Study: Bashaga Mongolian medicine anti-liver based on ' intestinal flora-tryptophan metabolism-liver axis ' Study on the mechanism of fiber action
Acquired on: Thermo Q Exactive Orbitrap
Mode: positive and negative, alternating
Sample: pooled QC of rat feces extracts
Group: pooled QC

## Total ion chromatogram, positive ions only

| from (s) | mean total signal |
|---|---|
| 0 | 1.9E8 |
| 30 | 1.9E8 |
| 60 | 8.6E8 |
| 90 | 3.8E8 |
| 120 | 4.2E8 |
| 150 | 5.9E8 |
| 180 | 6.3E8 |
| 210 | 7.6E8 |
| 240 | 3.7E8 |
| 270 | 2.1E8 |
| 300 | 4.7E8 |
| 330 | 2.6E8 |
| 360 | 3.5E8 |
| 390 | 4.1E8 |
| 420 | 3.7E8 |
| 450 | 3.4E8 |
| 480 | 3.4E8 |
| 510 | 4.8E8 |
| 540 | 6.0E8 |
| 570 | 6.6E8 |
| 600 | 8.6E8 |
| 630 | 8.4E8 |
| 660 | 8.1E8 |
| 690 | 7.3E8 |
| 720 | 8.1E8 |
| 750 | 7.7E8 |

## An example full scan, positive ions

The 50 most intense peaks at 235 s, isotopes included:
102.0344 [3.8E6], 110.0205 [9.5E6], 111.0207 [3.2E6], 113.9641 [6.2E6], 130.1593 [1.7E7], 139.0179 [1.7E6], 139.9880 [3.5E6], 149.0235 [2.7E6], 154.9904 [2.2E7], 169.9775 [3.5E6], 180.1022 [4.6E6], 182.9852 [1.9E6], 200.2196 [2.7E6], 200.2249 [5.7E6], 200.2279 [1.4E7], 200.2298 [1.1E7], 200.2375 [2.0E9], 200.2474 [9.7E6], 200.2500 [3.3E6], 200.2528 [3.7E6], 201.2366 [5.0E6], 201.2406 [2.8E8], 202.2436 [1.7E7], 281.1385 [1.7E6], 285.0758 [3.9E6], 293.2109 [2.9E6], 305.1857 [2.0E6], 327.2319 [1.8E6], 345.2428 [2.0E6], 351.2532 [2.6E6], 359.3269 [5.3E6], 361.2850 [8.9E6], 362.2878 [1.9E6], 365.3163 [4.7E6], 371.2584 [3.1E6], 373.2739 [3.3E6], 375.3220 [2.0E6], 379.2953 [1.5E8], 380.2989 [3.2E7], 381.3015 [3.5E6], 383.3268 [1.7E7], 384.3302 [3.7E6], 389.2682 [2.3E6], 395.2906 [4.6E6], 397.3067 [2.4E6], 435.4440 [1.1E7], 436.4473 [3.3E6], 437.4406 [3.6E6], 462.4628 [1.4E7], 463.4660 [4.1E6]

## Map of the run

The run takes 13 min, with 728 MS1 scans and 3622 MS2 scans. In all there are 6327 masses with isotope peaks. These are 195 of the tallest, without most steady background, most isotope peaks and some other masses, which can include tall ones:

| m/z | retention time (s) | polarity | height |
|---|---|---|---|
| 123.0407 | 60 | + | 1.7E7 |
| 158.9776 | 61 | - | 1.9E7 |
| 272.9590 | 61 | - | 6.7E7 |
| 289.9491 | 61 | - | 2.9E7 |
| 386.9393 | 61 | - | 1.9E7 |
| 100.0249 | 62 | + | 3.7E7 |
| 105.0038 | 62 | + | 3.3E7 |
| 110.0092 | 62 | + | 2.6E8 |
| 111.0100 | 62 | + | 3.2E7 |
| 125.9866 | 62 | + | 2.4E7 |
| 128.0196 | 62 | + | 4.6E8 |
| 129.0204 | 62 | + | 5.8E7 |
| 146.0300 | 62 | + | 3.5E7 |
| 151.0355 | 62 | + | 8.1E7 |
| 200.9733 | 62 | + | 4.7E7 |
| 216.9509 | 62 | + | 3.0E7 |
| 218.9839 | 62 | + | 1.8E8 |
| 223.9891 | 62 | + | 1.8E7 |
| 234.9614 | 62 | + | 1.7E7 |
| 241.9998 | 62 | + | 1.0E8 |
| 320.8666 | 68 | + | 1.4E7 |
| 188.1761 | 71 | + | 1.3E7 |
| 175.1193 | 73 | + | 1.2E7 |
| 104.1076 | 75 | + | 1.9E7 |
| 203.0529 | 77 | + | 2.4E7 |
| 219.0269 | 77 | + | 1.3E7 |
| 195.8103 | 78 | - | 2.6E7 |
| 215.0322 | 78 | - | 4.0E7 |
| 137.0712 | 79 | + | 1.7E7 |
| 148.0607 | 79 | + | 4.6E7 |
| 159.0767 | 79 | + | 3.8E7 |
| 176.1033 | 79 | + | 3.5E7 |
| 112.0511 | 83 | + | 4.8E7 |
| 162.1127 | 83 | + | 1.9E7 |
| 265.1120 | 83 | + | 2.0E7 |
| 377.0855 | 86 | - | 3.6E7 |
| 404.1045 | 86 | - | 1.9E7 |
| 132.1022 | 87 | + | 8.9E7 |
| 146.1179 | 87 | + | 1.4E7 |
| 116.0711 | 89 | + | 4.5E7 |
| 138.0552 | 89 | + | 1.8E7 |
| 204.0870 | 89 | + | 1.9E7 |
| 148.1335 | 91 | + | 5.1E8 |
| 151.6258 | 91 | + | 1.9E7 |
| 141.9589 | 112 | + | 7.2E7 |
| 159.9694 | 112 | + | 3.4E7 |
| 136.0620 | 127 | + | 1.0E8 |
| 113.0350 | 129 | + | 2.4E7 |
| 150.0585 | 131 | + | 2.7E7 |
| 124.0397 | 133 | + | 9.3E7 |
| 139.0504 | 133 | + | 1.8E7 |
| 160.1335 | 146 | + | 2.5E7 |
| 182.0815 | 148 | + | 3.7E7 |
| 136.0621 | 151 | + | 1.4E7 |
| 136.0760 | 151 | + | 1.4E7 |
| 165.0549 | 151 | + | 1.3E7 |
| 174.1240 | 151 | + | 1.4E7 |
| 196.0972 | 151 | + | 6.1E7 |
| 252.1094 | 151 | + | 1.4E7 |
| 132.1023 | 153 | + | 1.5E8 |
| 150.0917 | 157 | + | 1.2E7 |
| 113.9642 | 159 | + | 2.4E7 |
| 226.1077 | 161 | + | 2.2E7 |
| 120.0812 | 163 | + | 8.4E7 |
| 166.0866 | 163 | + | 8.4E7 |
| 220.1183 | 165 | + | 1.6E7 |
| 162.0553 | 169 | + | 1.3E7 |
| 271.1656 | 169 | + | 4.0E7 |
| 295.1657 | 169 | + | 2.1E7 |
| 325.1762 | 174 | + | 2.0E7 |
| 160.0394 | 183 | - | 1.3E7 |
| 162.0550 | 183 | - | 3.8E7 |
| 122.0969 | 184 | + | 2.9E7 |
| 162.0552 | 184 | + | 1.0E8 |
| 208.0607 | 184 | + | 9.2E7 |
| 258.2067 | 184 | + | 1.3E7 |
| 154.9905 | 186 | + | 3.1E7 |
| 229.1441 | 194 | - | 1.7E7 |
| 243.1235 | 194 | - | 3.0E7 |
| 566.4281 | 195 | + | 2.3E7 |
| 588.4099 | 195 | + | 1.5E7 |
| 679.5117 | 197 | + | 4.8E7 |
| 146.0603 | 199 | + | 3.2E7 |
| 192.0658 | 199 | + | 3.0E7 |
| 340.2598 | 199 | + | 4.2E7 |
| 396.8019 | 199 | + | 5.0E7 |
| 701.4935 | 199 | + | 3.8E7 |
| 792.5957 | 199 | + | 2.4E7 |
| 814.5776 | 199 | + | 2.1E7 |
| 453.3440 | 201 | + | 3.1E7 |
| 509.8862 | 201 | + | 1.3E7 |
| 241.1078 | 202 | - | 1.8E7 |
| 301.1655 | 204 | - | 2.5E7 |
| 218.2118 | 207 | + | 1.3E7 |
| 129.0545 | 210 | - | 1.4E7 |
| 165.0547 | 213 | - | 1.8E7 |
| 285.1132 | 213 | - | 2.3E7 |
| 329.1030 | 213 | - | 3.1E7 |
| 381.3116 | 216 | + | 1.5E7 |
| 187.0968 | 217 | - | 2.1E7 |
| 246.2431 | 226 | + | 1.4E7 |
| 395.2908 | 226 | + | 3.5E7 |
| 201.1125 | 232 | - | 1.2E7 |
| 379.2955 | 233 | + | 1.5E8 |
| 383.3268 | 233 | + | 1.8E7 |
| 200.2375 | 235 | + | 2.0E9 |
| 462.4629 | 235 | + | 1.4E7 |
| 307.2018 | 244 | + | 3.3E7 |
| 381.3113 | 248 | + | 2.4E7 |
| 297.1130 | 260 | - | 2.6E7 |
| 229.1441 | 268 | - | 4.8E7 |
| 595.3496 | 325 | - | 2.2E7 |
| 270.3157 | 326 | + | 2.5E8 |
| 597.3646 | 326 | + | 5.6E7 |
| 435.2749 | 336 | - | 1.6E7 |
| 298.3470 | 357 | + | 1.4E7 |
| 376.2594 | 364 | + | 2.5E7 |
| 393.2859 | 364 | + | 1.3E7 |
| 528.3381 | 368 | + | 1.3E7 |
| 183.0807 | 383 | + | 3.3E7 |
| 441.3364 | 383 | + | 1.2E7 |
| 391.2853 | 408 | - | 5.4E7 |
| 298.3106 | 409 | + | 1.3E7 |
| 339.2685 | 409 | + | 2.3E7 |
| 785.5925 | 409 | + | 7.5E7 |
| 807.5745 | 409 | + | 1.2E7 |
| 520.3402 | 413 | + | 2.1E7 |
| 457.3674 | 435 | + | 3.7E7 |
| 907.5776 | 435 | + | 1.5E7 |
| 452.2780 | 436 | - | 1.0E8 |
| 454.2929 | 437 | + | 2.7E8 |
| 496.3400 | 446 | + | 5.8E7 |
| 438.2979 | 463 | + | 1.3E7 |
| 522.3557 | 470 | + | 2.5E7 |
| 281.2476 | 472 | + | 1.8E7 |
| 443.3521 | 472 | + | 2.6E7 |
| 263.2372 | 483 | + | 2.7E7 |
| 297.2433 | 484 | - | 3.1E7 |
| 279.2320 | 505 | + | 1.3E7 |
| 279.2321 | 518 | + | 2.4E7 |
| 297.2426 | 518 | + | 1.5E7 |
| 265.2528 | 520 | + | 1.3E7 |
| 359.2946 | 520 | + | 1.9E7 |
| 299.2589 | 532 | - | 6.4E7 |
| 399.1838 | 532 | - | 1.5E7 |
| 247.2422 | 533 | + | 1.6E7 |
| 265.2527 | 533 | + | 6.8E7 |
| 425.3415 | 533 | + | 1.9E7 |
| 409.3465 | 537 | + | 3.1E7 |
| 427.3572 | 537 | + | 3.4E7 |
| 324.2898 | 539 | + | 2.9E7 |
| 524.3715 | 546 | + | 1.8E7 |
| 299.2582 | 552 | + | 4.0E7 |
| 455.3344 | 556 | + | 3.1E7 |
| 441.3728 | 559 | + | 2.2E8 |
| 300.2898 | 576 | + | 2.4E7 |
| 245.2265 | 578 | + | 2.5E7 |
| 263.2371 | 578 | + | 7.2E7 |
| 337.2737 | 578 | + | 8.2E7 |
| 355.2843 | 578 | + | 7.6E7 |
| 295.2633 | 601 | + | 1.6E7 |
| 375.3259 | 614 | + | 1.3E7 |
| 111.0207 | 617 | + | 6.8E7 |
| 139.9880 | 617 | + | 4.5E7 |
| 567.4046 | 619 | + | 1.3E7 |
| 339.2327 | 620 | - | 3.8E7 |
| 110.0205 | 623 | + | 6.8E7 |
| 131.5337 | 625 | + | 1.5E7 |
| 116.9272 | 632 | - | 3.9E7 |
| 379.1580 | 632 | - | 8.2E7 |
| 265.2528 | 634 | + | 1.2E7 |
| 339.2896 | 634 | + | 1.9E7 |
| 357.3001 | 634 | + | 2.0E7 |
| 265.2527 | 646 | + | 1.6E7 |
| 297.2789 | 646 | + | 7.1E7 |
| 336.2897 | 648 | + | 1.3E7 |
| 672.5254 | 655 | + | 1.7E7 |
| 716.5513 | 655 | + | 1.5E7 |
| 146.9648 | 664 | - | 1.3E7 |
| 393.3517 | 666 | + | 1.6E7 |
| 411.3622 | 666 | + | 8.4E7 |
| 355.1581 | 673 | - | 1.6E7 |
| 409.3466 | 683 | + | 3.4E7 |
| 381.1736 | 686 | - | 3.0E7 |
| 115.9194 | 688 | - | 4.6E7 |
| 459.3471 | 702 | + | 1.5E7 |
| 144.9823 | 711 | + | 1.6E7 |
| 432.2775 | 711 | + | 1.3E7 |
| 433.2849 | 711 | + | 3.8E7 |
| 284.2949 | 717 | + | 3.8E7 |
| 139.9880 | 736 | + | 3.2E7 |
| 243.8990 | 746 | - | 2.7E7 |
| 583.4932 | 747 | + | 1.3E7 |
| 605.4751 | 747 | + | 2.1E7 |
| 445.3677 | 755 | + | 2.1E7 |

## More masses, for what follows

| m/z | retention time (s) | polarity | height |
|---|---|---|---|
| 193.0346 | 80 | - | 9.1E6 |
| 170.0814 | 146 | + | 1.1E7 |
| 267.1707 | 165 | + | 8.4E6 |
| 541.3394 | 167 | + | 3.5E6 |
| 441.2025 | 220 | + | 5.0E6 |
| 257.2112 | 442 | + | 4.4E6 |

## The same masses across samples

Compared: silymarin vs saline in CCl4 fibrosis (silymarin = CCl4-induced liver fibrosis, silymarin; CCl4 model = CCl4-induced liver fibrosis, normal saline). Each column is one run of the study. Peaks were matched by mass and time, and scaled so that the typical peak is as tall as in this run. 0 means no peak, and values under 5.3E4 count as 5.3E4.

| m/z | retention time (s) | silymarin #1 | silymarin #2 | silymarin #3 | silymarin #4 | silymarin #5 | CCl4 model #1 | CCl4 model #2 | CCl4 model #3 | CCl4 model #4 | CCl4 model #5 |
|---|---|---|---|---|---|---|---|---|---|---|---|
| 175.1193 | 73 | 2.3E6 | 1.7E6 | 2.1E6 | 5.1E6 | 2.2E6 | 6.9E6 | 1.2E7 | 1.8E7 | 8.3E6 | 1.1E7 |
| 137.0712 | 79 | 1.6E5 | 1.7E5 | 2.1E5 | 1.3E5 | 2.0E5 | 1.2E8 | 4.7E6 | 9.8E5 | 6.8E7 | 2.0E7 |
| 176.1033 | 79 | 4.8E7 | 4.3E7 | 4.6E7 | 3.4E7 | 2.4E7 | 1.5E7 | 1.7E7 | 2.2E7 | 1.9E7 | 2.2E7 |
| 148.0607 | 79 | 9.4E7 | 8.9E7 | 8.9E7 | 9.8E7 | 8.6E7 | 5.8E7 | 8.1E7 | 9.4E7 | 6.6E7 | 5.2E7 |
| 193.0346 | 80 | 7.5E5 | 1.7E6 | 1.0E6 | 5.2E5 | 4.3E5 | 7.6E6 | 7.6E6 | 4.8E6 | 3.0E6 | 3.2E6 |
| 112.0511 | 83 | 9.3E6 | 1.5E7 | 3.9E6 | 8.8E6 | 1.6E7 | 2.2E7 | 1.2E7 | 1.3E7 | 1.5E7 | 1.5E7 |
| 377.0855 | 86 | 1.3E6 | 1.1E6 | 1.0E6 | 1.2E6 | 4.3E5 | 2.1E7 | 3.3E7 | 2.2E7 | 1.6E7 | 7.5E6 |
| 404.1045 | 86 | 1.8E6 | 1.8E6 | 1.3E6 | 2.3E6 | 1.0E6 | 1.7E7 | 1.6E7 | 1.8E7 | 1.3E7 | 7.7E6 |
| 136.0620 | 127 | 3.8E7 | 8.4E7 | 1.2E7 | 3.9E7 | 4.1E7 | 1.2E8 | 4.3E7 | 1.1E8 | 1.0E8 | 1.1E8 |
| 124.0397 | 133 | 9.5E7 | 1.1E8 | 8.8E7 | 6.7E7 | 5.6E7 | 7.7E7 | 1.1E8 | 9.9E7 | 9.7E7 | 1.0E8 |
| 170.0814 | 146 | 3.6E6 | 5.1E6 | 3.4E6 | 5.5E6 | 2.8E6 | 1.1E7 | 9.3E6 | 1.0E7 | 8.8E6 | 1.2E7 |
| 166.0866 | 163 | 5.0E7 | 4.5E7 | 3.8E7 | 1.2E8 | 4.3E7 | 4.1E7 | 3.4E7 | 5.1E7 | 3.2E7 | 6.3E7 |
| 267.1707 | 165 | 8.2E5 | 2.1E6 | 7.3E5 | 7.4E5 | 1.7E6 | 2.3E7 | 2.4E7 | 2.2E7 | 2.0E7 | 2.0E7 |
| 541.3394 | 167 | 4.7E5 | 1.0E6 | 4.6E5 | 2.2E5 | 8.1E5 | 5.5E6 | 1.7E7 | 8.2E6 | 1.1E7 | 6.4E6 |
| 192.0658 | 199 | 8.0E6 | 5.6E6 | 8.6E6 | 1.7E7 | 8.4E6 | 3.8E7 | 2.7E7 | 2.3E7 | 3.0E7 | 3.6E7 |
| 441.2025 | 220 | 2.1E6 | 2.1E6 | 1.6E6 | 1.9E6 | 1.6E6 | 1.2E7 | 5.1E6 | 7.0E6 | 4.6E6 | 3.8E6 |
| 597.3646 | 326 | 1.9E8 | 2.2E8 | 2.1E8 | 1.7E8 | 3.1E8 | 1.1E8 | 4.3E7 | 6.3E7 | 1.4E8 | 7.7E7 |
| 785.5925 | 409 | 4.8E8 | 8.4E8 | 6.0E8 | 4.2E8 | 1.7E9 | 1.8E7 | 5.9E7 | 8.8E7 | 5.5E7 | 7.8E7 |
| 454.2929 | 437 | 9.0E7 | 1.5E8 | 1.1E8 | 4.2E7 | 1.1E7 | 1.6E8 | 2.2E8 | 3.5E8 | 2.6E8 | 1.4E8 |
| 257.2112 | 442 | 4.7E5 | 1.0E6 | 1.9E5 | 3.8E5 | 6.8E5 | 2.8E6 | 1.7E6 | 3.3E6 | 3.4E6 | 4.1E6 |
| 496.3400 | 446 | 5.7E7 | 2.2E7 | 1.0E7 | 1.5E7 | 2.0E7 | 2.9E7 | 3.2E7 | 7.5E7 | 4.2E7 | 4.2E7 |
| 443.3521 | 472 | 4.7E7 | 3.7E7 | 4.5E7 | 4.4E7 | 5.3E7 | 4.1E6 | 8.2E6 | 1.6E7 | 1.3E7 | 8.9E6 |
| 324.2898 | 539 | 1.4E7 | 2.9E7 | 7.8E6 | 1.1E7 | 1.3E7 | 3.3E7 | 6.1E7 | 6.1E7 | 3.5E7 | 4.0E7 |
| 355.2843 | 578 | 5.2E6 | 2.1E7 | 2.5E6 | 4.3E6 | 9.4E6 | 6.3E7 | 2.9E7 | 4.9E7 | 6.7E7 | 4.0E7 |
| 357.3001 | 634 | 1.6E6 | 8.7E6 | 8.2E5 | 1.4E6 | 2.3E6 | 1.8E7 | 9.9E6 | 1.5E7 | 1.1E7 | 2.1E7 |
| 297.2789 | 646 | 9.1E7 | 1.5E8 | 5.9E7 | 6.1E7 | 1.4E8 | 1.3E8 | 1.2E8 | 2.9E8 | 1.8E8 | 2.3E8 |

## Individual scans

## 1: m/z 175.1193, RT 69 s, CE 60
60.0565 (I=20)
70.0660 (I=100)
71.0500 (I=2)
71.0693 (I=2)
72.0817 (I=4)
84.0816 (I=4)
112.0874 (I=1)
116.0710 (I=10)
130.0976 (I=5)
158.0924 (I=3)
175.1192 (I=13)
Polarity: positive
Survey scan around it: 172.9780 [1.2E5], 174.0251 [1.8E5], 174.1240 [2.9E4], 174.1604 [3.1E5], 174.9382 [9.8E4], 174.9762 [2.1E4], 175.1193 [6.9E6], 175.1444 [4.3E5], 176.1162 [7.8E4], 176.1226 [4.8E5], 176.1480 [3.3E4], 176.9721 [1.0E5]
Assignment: Putatively Arginine (C6H14N4O2, [M+H]+): N=C(N)NCCCC(N)C(=O)O. Class: Carboxylic acids and derivatives.
Peak assignments: 70.0660: C4H8N+; 71.0500: C4H7O+; 72.0817: C4H10N+; 112.0874: C5H10N3+ (loss of CH5NO2); 116.0710: C5H10NO2+ (*CCCC(N)C(=O)O); 130.0976: C5H12N3O+ (loss of CH3NO); 175.1192: precursor

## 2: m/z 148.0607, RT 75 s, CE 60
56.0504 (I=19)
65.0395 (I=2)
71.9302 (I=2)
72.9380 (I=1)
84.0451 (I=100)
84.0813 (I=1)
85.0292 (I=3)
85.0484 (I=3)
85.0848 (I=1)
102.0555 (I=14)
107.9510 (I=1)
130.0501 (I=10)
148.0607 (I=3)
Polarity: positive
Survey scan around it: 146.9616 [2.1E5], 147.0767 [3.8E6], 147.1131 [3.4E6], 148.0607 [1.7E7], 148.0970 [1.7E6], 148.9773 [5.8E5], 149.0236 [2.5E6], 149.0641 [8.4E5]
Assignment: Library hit: glutamic acid; C5H9NO4; [M+H]+; NC(CCC(=O)O)C(=O)O.
Peak assignments: 56.0504: C3H6N+ (loss of C2H4O4); 84.0451: C4H6NO+ (loss of CH2O2 + H2O); 85.0292: C4H5O2+ (loss of CH5NO2); 102.0555: C4H8NO2+ (loss of CH2O2); 130.0501: C5H8NO3+ (loss of H2O); 148.0607: precursor

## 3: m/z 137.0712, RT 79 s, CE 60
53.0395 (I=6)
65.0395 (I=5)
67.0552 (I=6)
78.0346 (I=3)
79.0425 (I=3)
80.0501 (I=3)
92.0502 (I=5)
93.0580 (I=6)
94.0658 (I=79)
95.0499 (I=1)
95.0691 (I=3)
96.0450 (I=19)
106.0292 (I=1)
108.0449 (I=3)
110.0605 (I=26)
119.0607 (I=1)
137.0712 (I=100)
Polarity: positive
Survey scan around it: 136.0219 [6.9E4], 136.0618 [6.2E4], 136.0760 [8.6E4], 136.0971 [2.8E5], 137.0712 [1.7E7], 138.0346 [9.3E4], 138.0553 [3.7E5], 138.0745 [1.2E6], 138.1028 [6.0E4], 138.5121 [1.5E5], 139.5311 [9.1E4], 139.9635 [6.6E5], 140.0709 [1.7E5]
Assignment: 1-Methylnicotinamide, C7H9N2O, [M]+, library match (level 2). SMILES c1c(C(N)=O)ccc[n+]1C.
Peak assignments: 53.0395: C4H5+ (loss of C3H4N2O); 65.0395: C5H5+ (loss of C2H4N2O); 67.0552: C5H7+ (loss of C2H2N2O); 78.0346: C5H4N+ (loss of C2H5NO); 80.0501: C5H6N+ (loss of C2H3NO); 92.0502: C6H6N+ (loss of CH3NO); 94.0658: C6H8N+ (loss of HNCO); 95.0499: C6H7O+ (loss of CH2N2); 96.0450: C5H6NO+ (loss of C2H3N); 106.0292: C6H4NO+ (loss of CH5N); 108.0449: C6H6NO+ (loss of CH3N); 110.0605: C6H8NO+ (loss of HCN); 119.0607: C7H7N2+ (loss of H2O); 137.0712: precursor

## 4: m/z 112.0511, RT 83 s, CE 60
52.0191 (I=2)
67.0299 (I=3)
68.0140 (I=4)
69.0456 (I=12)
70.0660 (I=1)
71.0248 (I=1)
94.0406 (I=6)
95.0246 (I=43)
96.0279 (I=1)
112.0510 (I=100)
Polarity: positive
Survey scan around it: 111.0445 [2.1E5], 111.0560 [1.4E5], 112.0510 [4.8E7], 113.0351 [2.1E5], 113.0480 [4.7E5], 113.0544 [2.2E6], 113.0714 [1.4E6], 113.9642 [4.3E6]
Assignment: Neutral formula C4H5N3O ([M+H]+); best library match Cytosine, SMILES N=c1ccnc(O)[nH]1. Compound class: Diazines.
Peak assignments: 67.0299: C3H3N2+ (loss of CH3NO); 68.0140: C3H2NO+ (loss of CH4N2); 69.0456: C3H5N2+ (loss of HNCO); 71.0248: C2H3N2O+ (loss of C2H3N); 94.0406: C4H4N3+ (loss of H2O); 95.0246: C4H3N2O+ (loss of NH3); 112.0510: precursor

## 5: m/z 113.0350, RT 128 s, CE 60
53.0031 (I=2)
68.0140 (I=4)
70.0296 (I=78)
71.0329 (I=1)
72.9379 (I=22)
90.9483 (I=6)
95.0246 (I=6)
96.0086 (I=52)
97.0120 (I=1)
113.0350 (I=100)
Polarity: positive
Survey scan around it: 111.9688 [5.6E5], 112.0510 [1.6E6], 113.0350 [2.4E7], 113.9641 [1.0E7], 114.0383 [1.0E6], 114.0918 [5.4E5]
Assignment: [M+H]+, C4H4N2O2, O=c1cc[nH]c(=O)[nH]1, Uracil [level 2]. Class: Diazines.
Peak assignments: 68.0140: C3H2NO+ (loss of CH3NO); 70.0296: C3H4NO+ (loss of HNCO); 95.0246: C4H3N2O+ (loss of H2O); 96.0086: C4H2NO2+ (loss of NH3); 113.0350: precursor

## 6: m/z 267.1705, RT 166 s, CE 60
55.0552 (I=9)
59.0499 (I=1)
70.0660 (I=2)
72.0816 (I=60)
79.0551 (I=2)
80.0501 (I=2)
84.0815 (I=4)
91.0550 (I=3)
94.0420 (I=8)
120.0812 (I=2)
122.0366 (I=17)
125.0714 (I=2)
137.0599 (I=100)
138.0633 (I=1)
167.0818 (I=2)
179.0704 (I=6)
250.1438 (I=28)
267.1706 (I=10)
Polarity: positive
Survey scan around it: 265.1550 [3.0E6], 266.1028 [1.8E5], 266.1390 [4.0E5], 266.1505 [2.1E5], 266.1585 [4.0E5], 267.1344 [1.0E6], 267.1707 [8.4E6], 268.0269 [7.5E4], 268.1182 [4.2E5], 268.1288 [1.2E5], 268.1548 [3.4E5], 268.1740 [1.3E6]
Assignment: Likely COc1cc(CCC(=O)NCCCCN)ccc1O (C14H22N2O3, [M+H]+). (p = 0.75). Likely class: Phenols.
Peak assignments: 55.0552: C4H7+; 72.0816: C4H10N+ (*CCCCN); 84.0815: C5H10N+; 122.0366: C7H6O2+•; 137.0599: C8H9O2+ (*Cc1ccc(O)c(OC)c1); 179.0704: C10H11O3+ (*C(=O)CCc1ccc(O)c(OC)c1); 267.1706: precursor
Ranked candidates for C14H22N2O3 [M+H]+: 75% COc1cc(CCC(=O)NCCCCN)ccc1O; 25% other

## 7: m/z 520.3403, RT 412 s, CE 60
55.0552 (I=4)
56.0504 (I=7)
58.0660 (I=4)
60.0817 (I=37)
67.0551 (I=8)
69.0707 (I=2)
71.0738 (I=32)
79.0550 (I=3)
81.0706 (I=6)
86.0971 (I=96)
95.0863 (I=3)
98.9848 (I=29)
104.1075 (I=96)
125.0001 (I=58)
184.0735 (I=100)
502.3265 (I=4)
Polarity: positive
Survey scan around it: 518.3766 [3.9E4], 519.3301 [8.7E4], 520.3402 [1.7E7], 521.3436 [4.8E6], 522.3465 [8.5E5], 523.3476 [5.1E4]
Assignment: Fragments are those of a lysophosphatidylcholine. Mass fits LPC 18:2, C26H50NO7P, as [M+H]+.
Peak assignments: 55.0552: C4H7+; 56.0504: C3H6N+; 60.0817: C3H10N+; 67.0551: C5H7+; 81.0706: C6H9+; 86.0971: C5H12N+; 98.9848: H4O4P+; 104.1075: C5H14NO+; 125.0001: C2H6O4P+; 184.0735: C5H15NO4P+

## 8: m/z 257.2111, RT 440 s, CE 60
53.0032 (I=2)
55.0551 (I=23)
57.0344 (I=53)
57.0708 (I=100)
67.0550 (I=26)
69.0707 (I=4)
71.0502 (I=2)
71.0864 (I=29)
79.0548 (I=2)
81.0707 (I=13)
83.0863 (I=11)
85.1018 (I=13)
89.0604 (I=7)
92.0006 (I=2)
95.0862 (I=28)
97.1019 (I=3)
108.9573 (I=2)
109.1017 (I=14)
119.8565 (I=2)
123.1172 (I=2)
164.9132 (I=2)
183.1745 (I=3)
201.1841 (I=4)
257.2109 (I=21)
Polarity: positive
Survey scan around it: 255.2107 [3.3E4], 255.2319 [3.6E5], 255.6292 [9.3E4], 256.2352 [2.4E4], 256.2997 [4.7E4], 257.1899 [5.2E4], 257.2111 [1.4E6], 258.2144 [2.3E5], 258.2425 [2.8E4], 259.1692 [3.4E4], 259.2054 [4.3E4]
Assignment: Probably MG 12:0, C15H30O4, as [M+H-H2O]+. (p = 0.72).
Peak assignments: 55.0551: C4H7+; 57.0344: C3H5O+; 57.0708: C4H9+; 67.0550: C5H7+; 69.0707: C5H9+; 71.0864: C5H11+; 81.0707: C6H9+; 83.0863: C6H11+; 85.1018: C6H13+; 95.0862: C7H11+; 109.1017: C8H13+; 257.2109: precursor

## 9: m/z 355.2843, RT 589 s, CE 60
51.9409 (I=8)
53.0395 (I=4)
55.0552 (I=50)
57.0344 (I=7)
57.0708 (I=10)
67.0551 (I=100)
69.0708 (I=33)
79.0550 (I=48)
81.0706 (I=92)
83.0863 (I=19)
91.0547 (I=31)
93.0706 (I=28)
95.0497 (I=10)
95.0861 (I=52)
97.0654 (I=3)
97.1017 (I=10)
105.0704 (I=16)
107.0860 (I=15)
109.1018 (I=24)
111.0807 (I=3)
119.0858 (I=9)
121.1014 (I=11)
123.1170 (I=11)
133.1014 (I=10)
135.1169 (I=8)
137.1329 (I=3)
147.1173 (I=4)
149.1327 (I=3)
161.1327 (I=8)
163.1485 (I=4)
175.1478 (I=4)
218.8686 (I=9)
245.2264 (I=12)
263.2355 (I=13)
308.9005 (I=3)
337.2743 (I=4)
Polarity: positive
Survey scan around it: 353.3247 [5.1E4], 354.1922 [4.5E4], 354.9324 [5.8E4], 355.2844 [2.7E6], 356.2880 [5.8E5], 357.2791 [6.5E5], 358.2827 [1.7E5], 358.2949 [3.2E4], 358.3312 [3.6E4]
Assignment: [M+H]+ of C21H38O4. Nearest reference: MG 18:2; the fit is partial.
Peak assignments: 53.0395: C4H5+; 55.0552: C4H7+; 57.0344: C3H5O+; 57.0708: C4H9+; 67.0551: C5H7+; 69.0708: C5H9+; 79.0550: C6H7+; 81.0706: C6H9+; 83.0863: C6H11+; 91.0547: C7H7+; 93.0706: C7H9+; 95.0497: C6H7O+; 95.0861: C7H11+; 97.0654: C6H9O+; 97.1017: C7H13+; 105.0704: C8H9+; 107.0860: C8H11+; 109.1018: C8H13+; 119.0858: C9H11+; 121.1014: C9H13+

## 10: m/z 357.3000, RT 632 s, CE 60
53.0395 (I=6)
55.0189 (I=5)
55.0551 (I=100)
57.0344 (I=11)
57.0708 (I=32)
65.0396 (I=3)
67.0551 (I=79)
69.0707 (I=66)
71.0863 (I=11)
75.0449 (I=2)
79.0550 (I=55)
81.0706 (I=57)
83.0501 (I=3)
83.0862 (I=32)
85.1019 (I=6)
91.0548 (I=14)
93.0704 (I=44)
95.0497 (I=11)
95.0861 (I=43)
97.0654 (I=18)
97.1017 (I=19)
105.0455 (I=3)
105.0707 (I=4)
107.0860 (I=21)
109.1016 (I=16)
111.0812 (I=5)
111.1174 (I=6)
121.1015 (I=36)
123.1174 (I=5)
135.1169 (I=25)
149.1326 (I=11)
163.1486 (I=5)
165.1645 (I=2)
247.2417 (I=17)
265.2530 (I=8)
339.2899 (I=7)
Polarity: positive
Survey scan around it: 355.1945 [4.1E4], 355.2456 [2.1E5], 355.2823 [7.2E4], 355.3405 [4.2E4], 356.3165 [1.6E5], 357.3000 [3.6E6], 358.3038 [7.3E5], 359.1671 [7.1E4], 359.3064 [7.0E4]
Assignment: A weak lead: MG 18:1, C21H40O4, [M+H]+. (p = 0.50).
Peak assignments: 53.0395: C4H5+; 55.0189: C3H3O+; 55.0551: C4H7+; 57.0344: C3H5O+; 57.0708: C4H9+; 67.0551: C5H7+; 69.0707: C5H9+; 71.0863: C5H11+; 79.0550: C6H7+; 81.0706: C6H9+; 83.0862: C6H11+; 85.1019: C6H13+; 91.0548: C7H7+; 93.0704: C7H9+; 95.0497: C6H7O+; 95.0861: C7H11+; 97.0654: C6H9O+; 97.1017: C7H13+; 105.0707: C8H9+; 107.0860: C8H11+; 109.1016: C8H13+; 111.0812: C7H11O+; 111.1174: C8H15+; 121.1015: C9H13+; 123.1174: C9H15+; 135.1169: C10H15+; 149.1326: C11H17+; 163.1486: C12H19+

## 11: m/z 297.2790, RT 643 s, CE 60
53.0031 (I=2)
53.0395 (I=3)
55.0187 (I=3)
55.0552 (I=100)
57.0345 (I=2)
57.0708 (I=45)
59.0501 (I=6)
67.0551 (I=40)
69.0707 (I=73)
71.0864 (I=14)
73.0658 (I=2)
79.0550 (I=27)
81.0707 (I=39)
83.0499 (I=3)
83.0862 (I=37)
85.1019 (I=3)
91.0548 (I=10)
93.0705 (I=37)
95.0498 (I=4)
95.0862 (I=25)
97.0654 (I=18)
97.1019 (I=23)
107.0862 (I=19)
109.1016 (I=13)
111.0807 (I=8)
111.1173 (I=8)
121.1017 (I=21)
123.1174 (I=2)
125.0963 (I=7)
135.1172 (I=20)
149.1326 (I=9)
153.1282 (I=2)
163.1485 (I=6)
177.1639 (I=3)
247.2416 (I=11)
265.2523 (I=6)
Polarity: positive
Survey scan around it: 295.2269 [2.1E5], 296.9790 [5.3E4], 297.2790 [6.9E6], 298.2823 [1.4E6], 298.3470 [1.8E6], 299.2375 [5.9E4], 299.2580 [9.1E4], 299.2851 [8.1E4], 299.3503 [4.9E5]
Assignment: A weak lead: FA 18:1 methyl ester, C19H36O2, [M+H]+. (p = 0.64).
Peak assignments: 55.0552: C4H7+; 57.0708: C4H9+; 59.0501: C3H7O+; 67.0551: C5H7+; 69.0707: C5H9+; 71.0864: C5H11+; 79.0550: C6H7+; 81.0707: C6H9+; 83.0862: C6H11+; 91.0548: C7H7+; 93.0705: C7H9+; 95.0862: C7H11+; 97.0654: C6H9O+; 97.1019: C7H13+; 107.0862: C8H11+; 109.1016: C8H13+; 111.0807: C7H11O+; 111.1173: C8H15+; 121.1017: C9H13+; 125.0963: C8H13O+; 135.1172: C10H15+; 149.1326: C11H17+; 163.1485: C12H19+

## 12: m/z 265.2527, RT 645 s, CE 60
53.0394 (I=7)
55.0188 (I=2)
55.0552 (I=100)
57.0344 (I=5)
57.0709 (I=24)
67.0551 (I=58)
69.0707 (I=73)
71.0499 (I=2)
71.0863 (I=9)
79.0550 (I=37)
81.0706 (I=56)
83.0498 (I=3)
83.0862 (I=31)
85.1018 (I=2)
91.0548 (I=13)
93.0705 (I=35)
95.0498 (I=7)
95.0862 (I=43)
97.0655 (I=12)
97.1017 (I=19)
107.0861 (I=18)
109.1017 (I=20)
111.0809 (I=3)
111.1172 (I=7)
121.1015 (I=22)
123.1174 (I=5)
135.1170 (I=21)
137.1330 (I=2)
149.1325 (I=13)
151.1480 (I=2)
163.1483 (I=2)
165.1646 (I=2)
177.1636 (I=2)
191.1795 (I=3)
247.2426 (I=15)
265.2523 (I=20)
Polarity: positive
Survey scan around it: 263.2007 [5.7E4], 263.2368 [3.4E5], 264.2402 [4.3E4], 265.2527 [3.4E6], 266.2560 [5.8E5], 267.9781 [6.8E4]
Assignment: C18H34O2, seen as [M+H-H2O]+: FA 18:1.
Peak assignments: 53.0394: C4H5+; 55.0552: C4H7+; 57.0344: C3H5O+; 57.0709: C4H9+; 67.0551: C5H7+; 69.0707: C5H9+; 71.0499: C4H7O+; 71.0863: C5H11+; 79.0550: C6H7+; 81.0706: C6H9+; 83.0498: C5H7O+; 83.0862: C6H11+; 85.1018: C6H13+; 91.0548: C7H7+; 93.0705: C7H9+; 95.0862: C7H11+; 97.0655: C6H9O+; 97.1017: C7H13+; 107.0861: C8H11+; 109.1017: C8H13+; 111.0809: C7H11O+; 111.1172: C8H15+; 121.1015: C9H13+; 123.1174: C9H15+; 135.1170: C10H15+; 137.1330: C10H17+; 149.1325: C11H17+; 151.1480: C11H19+; 163.1483: C12H19+; 165.1646: C12H21+; 191.1795: C14H23+ (loss of C4H10O); 247.2426: C18H31+ (loss of H2O); 265.2523: precursor

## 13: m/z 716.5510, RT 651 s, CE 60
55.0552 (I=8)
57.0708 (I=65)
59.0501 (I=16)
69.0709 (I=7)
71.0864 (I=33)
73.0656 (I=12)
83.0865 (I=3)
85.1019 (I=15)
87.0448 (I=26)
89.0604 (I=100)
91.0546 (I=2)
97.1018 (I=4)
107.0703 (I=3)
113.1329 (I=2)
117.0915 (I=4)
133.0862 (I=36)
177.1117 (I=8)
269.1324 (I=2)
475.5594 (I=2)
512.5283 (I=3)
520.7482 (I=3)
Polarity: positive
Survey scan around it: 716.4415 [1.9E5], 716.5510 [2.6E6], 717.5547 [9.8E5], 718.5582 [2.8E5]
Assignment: [M+NH4]+ of C36H74O12; a weak lead is CCCCCCCCCCCCCCOCCOCCOCCOCCOCCOCCOCCOCCOCCOCCOCCO or something close to it. (p = 0.56). Likely class: Organooxygen compounds.
Peak assignments: 55.0552: C4H7+; 57.0708: C4H9+; 59.0501: C3H7O+; 69.0709: C5H9+; 71.0864: C5H11+; 73.0656: C4H9O+; 85.1019: C6H13+; 87.0448: C4H7O2+; 89.0604: C4H9O2+; 133.0862: C6H13O3+

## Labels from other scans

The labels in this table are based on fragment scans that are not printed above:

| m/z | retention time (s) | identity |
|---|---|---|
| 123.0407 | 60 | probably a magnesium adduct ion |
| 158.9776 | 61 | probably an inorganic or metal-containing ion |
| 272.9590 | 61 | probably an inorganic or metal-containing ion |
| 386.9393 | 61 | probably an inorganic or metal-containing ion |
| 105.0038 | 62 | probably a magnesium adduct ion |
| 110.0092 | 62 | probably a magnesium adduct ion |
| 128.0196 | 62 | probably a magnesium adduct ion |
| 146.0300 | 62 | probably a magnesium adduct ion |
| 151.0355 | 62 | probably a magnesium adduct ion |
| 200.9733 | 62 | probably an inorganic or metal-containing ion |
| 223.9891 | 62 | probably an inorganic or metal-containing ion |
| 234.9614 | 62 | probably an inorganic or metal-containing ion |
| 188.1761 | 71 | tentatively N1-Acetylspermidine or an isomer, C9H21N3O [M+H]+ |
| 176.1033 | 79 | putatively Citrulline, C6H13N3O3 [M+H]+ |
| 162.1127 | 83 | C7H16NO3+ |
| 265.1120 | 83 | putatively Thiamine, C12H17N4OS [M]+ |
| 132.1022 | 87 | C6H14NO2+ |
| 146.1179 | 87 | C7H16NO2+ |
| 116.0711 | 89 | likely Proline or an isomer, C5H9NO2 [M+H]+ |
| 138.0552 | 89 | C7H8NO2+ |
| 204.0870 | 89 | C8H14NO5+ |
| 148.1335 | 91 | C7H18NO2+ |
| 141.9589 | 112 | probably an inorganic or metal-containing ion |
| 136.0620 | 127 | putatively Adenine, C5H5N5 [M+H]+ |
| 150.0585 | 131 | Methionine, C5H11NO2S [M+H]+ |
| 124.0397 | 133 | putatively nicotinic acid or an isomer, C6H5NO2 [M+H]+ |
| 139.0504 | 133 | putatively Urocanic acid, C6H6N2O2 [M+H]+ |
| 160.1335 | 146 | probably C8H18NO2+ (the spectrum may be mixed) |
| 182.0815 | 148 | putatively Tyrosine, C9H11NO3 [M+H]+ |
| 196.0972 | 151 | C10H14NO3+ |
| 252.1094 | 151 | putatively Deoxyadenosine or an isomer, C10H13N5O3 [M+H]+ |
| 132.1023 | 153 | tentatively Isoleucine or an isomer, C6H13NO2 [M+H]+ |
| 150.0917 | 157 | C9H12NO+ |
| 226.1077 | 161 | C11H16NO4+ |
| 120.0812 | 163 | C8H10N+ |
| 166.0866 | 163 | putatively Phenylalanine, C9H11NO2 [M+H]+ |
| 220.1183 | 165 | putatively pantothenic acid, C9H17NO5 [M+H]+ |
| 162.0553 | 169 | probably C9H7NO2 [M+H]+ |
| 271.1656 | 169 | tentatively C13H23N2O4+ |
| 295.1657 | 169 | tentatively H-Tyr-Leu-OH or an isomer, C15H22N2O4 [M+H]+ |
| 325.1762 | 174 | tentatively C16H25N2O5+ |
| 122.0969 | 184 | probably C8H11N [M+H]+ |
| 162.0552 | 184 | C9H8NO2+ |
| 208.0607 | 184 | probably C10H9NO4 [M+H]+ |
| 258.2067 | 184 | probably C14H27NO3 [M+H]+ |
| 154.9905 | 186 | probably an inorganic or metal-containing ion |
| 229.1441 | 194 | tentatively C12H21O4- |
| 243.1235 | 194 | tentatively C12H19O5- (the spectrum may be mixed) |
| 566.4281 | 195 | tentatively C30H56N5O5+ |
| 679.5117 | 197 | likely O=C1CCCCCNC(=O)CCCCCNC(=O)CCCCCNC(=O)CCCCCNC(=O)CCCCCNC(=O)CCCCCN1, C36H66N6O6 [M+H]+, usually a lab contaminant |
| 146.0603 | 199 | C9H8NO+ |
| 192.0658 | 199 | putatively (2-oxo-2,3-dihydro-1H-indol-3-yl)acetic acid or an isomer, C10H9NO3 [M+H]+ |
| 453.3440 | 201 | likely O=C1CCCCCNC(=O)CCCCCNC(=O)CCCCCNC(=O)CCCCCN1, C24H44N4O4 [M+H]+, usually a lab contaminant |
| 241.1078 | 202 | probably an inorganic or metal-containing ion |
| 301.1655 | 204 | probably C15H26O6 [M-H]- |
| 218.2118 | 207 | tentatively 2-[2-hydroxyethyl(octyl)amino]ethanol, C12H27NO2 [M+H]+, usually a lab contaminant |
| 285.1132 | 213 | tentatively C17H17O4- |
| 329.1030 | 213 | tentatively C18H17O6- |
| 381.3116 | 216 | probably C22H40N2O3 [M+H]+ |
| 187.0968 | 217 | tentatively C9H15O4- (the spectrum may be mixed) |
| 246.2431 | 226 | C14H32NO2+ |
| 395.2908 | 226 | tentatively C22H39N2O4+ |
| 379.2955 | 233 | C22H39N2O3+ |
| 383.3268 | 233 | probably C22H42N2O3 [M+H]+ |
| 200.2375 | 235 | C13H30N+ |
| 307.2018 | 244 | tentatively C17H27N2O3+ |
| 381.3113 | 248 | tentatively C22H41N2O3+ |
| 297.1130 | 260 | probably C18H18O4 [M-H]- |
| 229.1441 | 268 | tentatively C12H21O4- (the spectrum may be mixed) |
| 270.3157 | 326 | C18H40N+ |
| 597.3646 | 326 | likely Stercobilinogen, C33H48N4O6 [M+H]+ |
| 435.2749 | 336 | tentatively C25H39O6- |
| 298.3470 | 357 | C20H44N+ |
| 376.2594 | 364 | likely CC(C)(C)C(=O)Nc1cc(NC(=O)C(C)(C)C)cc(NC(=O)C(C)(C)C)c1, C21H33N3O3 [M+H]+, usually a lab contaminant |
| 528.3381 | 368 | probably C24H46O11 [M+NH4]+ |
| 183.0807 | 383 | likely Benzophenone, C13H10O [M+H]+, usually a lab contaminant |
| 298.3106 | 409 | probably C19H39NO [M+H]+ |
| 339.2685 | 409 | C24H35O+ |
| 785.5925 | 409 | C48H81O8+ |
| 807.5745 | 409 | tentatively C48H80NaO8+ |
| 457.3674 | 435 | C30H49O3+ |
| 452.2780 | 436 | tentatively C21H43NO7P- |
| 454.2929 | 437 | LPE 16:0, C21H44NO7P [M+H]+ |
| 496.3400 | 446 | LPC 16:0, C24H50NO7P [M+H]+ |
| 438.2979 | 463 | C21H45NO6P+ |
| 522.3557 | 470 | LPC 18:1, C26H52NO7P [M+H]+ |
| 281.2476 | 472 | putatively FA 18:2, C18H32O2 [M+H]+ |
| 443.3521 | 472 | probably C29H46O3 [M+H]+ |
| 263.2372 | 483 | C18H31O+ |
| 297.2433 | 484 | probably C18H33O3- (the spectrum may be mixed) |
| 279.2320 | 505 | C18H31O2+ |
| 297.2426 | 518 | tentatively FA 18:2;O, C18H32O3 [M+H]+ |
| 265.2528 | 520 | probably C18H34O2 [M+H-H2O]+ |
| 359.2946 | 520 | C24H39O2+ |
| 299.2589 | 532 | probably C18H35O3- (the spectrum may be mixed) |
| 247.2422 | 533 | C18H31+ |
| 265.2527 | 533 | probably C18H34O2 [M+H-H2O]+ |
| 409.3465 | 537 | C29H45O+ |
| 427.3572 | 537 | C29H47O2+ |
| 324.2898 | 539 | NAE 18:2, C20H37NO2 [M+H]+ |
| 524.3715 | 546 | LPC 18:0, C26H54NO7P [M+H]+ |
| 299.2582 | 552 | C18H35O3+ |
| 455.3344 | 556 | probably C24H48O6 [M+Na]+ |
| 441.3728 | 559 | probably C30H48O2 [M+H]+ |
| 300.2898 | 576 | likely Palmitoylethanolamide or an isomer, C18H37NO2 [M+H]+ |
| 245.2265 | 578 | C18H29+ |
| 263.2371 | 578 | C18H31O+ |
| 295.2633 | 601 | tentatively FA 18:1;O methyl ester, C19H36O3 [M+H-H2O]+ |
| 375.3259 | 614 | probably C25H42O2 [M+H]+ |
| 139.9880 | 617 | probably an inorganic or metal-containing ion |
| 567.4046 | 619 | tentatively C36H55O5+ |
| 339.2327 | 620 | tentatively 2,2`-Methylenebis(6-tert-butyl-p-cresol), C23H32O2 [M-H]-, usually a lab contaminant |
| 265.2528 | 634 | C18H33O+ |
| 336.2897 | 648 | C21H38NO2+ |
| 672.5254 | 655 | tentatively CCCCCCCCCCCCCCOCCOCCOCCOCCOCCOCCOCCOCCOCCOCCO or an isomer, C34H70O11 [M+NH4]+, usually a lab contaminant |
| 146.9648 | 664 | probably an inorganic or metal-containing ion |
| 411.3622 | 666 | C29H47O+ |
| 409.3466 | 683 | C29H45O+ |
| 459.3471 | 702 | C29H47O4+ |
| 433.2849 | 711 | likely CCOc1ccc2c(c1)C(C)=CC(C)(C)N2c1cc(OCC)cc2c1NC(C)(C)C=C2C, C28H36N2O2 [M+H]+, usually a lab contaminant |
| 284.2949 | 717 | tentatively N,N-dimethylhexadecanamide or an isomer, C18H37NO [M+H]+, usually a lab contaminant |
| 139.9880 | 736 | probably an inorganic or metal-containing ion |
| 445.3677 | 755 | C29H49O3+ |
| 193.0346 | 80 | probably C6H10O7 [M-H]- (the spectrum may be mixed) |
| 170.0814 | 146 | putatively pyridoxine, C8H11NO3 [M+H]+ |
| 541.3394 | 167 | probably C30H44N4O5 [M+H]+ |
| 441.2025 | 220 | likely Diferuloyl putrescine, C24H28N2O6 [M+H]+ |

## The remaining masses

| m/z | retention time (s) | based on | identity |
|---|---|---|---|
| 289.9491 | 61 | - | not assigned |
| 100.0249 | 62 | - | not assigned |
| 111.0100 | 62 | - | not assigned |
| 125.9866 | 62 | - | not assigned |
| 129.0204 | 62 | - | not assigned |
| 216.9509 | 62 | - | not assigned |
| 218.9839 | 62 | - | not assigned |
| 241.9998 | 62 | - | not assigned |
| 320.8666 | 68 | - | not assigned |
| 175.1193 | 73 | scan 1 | putatively Arginine, C6H14N4O2 [M+H]+ |
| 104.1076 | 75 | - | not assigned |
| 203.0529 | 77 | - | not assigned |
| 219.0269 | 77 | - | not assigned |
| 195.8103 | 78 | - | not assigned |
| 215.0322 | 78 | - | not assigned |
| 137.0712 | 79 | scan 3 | putatively 1-Methylnicotinamide, C7H9N2O [M]+ |
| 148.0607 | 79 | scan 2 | putatively glutamic acid, C5H9NO4 [M+H]+ |
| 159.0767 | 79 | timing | probably [M+H-NH3]+ of the molecule that gives 176.1033 (putatively Citrulline) |
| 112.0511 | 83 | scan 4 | putatively Cytosine, C4H5N3O [M+H]+ |
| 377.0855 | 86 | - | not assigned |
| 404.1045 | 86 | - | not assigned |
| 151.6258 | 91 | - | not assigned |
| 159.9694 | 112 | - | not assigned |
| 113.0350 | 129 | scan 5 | putatively Uracil, C4H4N2O2 [M+H]+ |
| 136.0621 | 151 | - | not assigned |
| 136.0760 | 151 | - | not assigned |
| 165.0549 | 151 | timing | probably [M+H-NH3]+ of the molecule that gives 182.0815 (putatively Tyrosine) |
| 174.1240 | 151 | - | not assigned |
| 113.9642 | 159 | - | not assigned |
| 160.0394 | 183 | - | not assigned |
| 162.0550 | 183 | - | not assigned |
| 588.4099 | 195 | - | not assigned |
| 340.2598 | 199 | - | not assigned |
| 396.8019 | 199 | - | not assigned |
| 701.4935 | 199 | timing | probably [M+Na]+ of the molecule that gives 679.5117 (C36H66N6O6), usually a lab contaminant |
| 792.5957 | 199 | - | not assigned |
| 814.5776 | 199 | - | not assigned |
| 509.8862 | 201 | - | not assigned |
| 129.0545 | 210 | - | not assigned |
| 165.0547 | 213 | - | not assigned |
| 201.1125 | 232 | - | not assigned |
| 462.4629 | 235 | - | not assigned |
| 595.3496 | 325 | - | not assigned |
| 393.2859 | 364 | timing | probably [M+NH4]+ of the molecule that gives 376.2594 (C21H33N3O3), usually a lab contaminant |
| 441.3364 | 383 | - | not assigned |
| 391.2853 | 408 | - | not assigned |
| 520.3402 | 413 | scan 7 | LPC 18:2, C26H50NO7P [M+H]+ |
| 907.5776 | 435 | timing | probably [2M+H]+ of the molecule that gives 454.2929 (LPE 16:0) |
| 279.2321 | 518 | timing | probably [M+H-H2O]+ of the molecule that gives 297.2426 (tentatively FA 18:2;O) |
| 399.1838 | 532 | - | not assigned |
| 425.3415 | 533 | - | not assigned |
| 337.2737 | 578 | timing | probably [M+H-H2O]+ of the molecule that gives 355.2843 (tentatively MG 18:2 or an isomer) |
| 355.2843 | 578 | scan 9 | tentatively MG 18:2 or an isomer, C21H38O4 [M+H]+ |
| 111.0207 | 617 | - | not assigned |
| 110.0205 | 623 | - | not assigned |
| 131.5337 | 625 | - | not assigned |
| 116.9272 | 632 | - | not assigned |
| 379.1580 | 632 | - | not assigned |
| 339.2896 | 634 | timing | probably [M+H-H2O]+ of the molecule that gives 357.3001 (tentatively MG 18:1) |
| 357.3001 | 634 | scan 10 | tentatively MG 18:1, C21H40O4 [M+H]+ |
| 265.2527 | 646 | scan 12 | putatively FA 18:1, C18H34O2 [M+H-H2O]+ |
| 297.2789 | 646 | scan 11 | tentatively FA 18:1 methyl ester, C19H36O2 [M+H]+ |
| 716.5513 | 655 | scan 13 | tentatively CCCCCCCCCCCCCCOCCOCCOCCOCCOCCOCCOCCOCCOCCOCCOCCO or an isomer, C36H74O12 [M+NH4]+, usually a lab contaminant |
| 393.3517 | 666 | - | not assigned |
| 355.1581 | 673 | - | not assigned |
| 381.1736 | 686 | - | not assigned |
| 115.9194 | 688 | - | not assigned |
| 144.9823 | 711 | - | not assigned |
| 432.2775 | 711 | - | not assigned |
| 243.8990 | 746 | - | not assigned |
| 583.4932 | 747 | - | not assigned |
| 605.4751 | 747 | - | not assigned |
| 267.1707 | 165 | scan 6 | likely COc1cc(CCC(=O)NCCCCN)ccc1O, C14H22N2O3 [M+H]+ |
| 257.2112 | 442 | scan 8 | likely MG 12:0, C15H30O4 [M+H-H2O]+ |

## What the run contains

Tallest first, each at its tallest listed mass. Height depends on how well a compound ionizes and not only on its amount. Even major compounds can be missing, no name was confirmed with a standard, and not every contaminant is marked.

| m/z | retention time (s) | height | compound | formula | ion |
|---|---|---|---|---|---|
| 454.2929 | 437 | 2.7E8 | LPE 16:0 | C21H44NO7P | [M+H]+ |
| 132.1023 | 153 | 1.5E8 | tentatively Isoleucine or an isomer | C6H13NO2 | [M+H]+ |
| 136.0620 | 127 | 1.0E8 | putatively Adenine | C5H5N5 | [M+H]+ |
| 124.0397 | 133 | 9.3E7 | putatively nicotinic acid or an isomer | C6H5NO2 | [M+H]+ |
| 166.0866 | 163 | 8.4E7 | putatively Phenylalanine | C9H11NO2 | [M+H]+ |
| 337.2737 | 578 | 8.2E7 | tentatively MG 18:2 or an isomer | C21H38O4 | probably [M+H-H2O]+ |
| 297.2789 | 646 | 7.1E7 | tentatively FA 18:1 methyl ester | C19H36O2 | [M+H]+ |
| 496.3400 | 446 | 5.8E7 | LPC 16:0 | C24H50NO7P | [M+H]+ |
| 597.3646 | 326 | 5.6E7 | likely Stercobilinogen | C33H48N4O6 | [M+H]+ |
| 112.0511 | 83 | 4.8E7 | putatively Cytosine | C4H5N3O | [M+H]+ |
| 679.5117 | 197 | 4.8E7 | likely O=C1CCCCCNC(=O)CCCCCNC(=O)CCCCCNC(=O)CCCCCNC(=O)CCCCCNC(=O)CCCCCN1, usually a lab contaminant | C36H66N6O6 | [M+H]+ |
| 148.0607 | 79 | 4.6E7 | putatively glutamic acid | C5H9NO4 | [M+H]+ |
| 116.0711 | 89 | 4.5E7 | likely Proline or an isomer | C5H9NO2 | [M+H]+ |
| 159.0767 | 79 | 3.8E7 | putatively Citrulline | C6H13N3O3 | probably [M+H-NH3]+ |
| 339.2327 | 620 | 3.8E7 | tentatively 2,2`-Methylenebis(6-tert-butyl-p-cresol), usually a lab contaminant | C23H32O2 | [M-H]- |
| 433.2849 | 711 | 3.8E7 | likely CCOc1ccc2c(c1)C(C)=CC(C)(C)N2c1cc(OCC)cc2c1NC(C)(C)C=C2C, usually a lab contaminant | C28H36N2O2 | [M+H]+ |
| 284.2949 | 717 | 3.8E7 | tentatively N,N-dimethylhexadecanamide or an isomer, usually a lab contaminant | C18H37NO | [M+H]+ |
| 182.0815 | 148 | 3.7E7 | putatively Tyrosine | C9H11NO3 | [M+H]+ |
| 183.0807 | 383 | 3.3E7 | likely Benzophenone, usually a lab contaminant | C13H10O | [M+H]+ |
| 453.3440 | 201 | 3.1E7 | likely O=C1CCCCCNC(=O)CCCCCNC(=O)CCCCCNC(=O)CCCCCN1, usually a lab contaminant | C24H44N4O4 | [M+H]+ |
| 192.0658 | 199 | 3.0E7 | putatively (2-oxo-2,3-dihydro-1H-indol-3-yl)acetic acid or an isomer | C10H9NO3 | [M+H]+ |
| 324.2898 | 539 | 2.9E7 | NAE 18:2 | C20H37NO2 | [M+H]+ |
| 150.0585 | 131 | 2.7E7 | Methionine | C5H11NO2S | [M+H]+ |
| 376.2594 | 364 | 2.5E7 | likely CC(C)(C)C(=O)Nc1cc(NC(=O)C(C)(C)C)cc(NC(=O)C(C)(C)C)c1, usually a lab contaminant | C21H33N3O3 | [M+H]+ |
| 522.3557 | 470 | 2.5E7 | LPC 18:1 | C26H52NO7P | [M+H]+ |
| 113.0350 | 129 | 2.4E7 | putatively Uracil | C4H4N2O2 | [M+H]+ |
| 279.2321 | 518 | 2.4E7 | tentatively FA 18:2;O | C18H32O3 | probably [M+H-H2O]+ |
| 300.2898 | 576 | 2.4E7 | likely Palmitoylethanolamide or an isomer | C18H37NO2 | [M+H]+ |
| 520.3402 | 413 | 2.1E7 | LPC 18:2 | C26H50NO7P | [M+H]+ |
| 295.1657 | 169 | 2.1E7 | tentatively H-Tyr-Leu-OH or an isomer | C15H22N2O4 | [M+H]+ |
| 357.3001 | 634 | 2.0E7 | tentatively MG 18:1 | C21H40O4 | [M+H]+ |
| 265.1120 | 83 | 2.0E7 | putatively Thiamine | C12H17N4OS | [M]+ |
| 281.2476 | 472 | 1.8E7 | putatively FA 18:2 | C18H32O2 | [M+H]+ |
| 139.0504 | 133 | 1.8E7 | putatively Urocanic acid | C6H6N2O2 | [M+H]+ |
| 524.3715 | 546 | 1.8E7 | LPC 18:0 | C26H54NO7P | [M+H]+ |
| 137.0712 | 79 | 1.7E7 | putatively 1-Methylnicotinamide | C7H9N2O | [M]+ |
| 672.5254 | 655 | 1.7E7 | tentatively CCCCCCCCCCCCCCOCCOCCOCCOCCOCCOCCOCCOCCOCCOCCO or an isomer, usually a lab contaminant | C34H70O11 | [M+NH4]+ |
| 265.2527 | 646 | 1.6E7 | putatively FA 18:1 | C18H34O2 | [M+H-H2O]+ |
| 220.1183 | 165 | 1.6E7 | putatively pantothenic acid | C9H17NO5 | [M+H]+ |
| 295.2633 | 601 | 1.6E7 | tentatively FA 18:1;O methyl ester | C19H36O3 | [M+H-H2O]+ |
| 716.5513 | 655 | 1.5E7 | tentatively CCCCCCCCCCCCCCOCCOCCOCCOCCOCCOCCOCCOCCOCCOCCOCCO or an isomer, usually a lab contaminant | C36H74O12 | [M+NH4]+ |
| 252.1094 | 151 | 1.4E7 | putatively Deoxyadenosine or an isomer | C10H13N5O3 | [M+H]+ |
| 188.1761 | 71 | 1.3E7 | tentatively N1-Acetylspermidine or an isomer | C9H21N3O | [M+H]+ |
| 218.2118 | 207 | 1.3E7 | tentatively 2-[2-hydroxyethyl(octyl)amino]ethanol, usually a lab contaminant | C12H27NO2 | [M+H]+ |
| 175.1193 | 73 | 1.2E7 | putatively Arginine | C6H14N4O2 | [M+H]+ |

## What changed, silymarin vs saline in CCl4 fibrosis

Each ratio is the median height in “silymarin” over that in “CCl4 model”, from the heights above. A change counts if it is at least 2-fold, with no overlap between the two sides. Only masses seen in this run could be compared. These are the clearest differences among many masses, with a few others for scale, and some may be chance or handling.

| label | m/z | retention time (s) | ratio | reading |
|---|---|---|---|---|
| C48H81O8+ | 785.5925 | 409 | 10 | up in silymarin |
| probably C29H46O3 [M+H]+ | 443.3521 | 472 | 5.1 | up in silymarin |
| likely Stercobilinogen, C33H48N4O6 [M+H]+ | 597.3646 | 326 | 2.7 | up in silymarin |
| putatively Citrulline, C6H13N3O3 [M+H]+ | 176.1033 | 79 | 2.3 | up in silymarin |
| putatively glutamic acid, C5H9NO4 [M+H]+ | 148.0607 | 79 | 1.3 | no clear difference |
| putatively Phenylalanine, C9H11NO2 [M+H]+ | 166.0866 | 163 | 1.1 | no clear difference |
| putatively nicotinic acid or an isomer, C6H5NO2 [M+H]+ | 124.0397 | 133 | 0.89 | no clear difference |
| putatively Cytosine, C4H5N3O [M+H]+ | 112.0511 | 83 | 0.62 | no clear difference |
| tentatively FA 18:1 methyl ester, C19H36O2 [M+H]+ | 297.2789 | 646 | 0.51 | no clear difference |
| LPC 16:0, C24H50NO7P [M+H]+ | 496.3400 | 446 | 0.48 | no clear difference |
| LPE 16:0, C21H44NO7P [M+H]+ | 454.2929 | 437 | 0.41 | no clear difference |
| likely Diferuloyl putrescine, C24H28N2O6 [M+H]+ | 441.2025 | 220 | 0.37 | down in silymarin |
| putatively pyridoxine, C8H11NO3 [M+H]+ | 170.0814 | 146 | 0.36 | down in silymarin |
| putatively Adenine, C5H5N5 [M+H]+ | 136.0620 | 127 | 0.35 | no clear difference |
| NAE 18:2, C20H37NO2 [M+H]+ | 324.2898 | 539 | 0.33 | down in silymarin |
| putatively (2-oxo-2,3-dihydro-1H-indol-3-yl)acetic acid or an isomer, C10H9NO3 [M+H]+ | 192.0658 | 199 | 0.28 | down in silymarin |
| putatively Arginine, C6H14N4O2 [M+H]+ | 175.1193 | 73 | 0.2 | down in silymarin |
| probably C6H10O7 [M-H]- (the spectrum may be mixed) | 193.0346 | 80 | 0.16 | down in silymarin |
| likely MG 12:0, C15H30O4 [M+H-H2O]+ | 257.2112 | 442 | 0.14 | down in silymarin |
| not assigned | 404.1045 | 86 | 0.11 | down in silymarin |
| tentatively MG 18:1, C21H40O4 [M+H]+ | 357.3001 | 634 | 0.11 | down in silymarin |
| tentatively MG 18:2 or an isomer, C21H38O4 [M+H]+ | 355.2843 | 578 | 0.11 | down in silymarin |
| probably C30H44N4O5 [M+H]+ | 541.3394 | 167 | 0.057 | down in silymarin |
| not assigned | 377.0855 | 86 | 0.052 | down in silymarin |
| likely COc1cc(CCC(=O)NCCCCN)ccc1O, C14H22N2O3 [M+H]+ | 267.1707 | 165 | 0.037 | down in silymarin |
| putatively 1-Methylnicotinamide, C7H9N2O [M]+ | 137.0712 | 79 | 0.0085 | down in silymarin |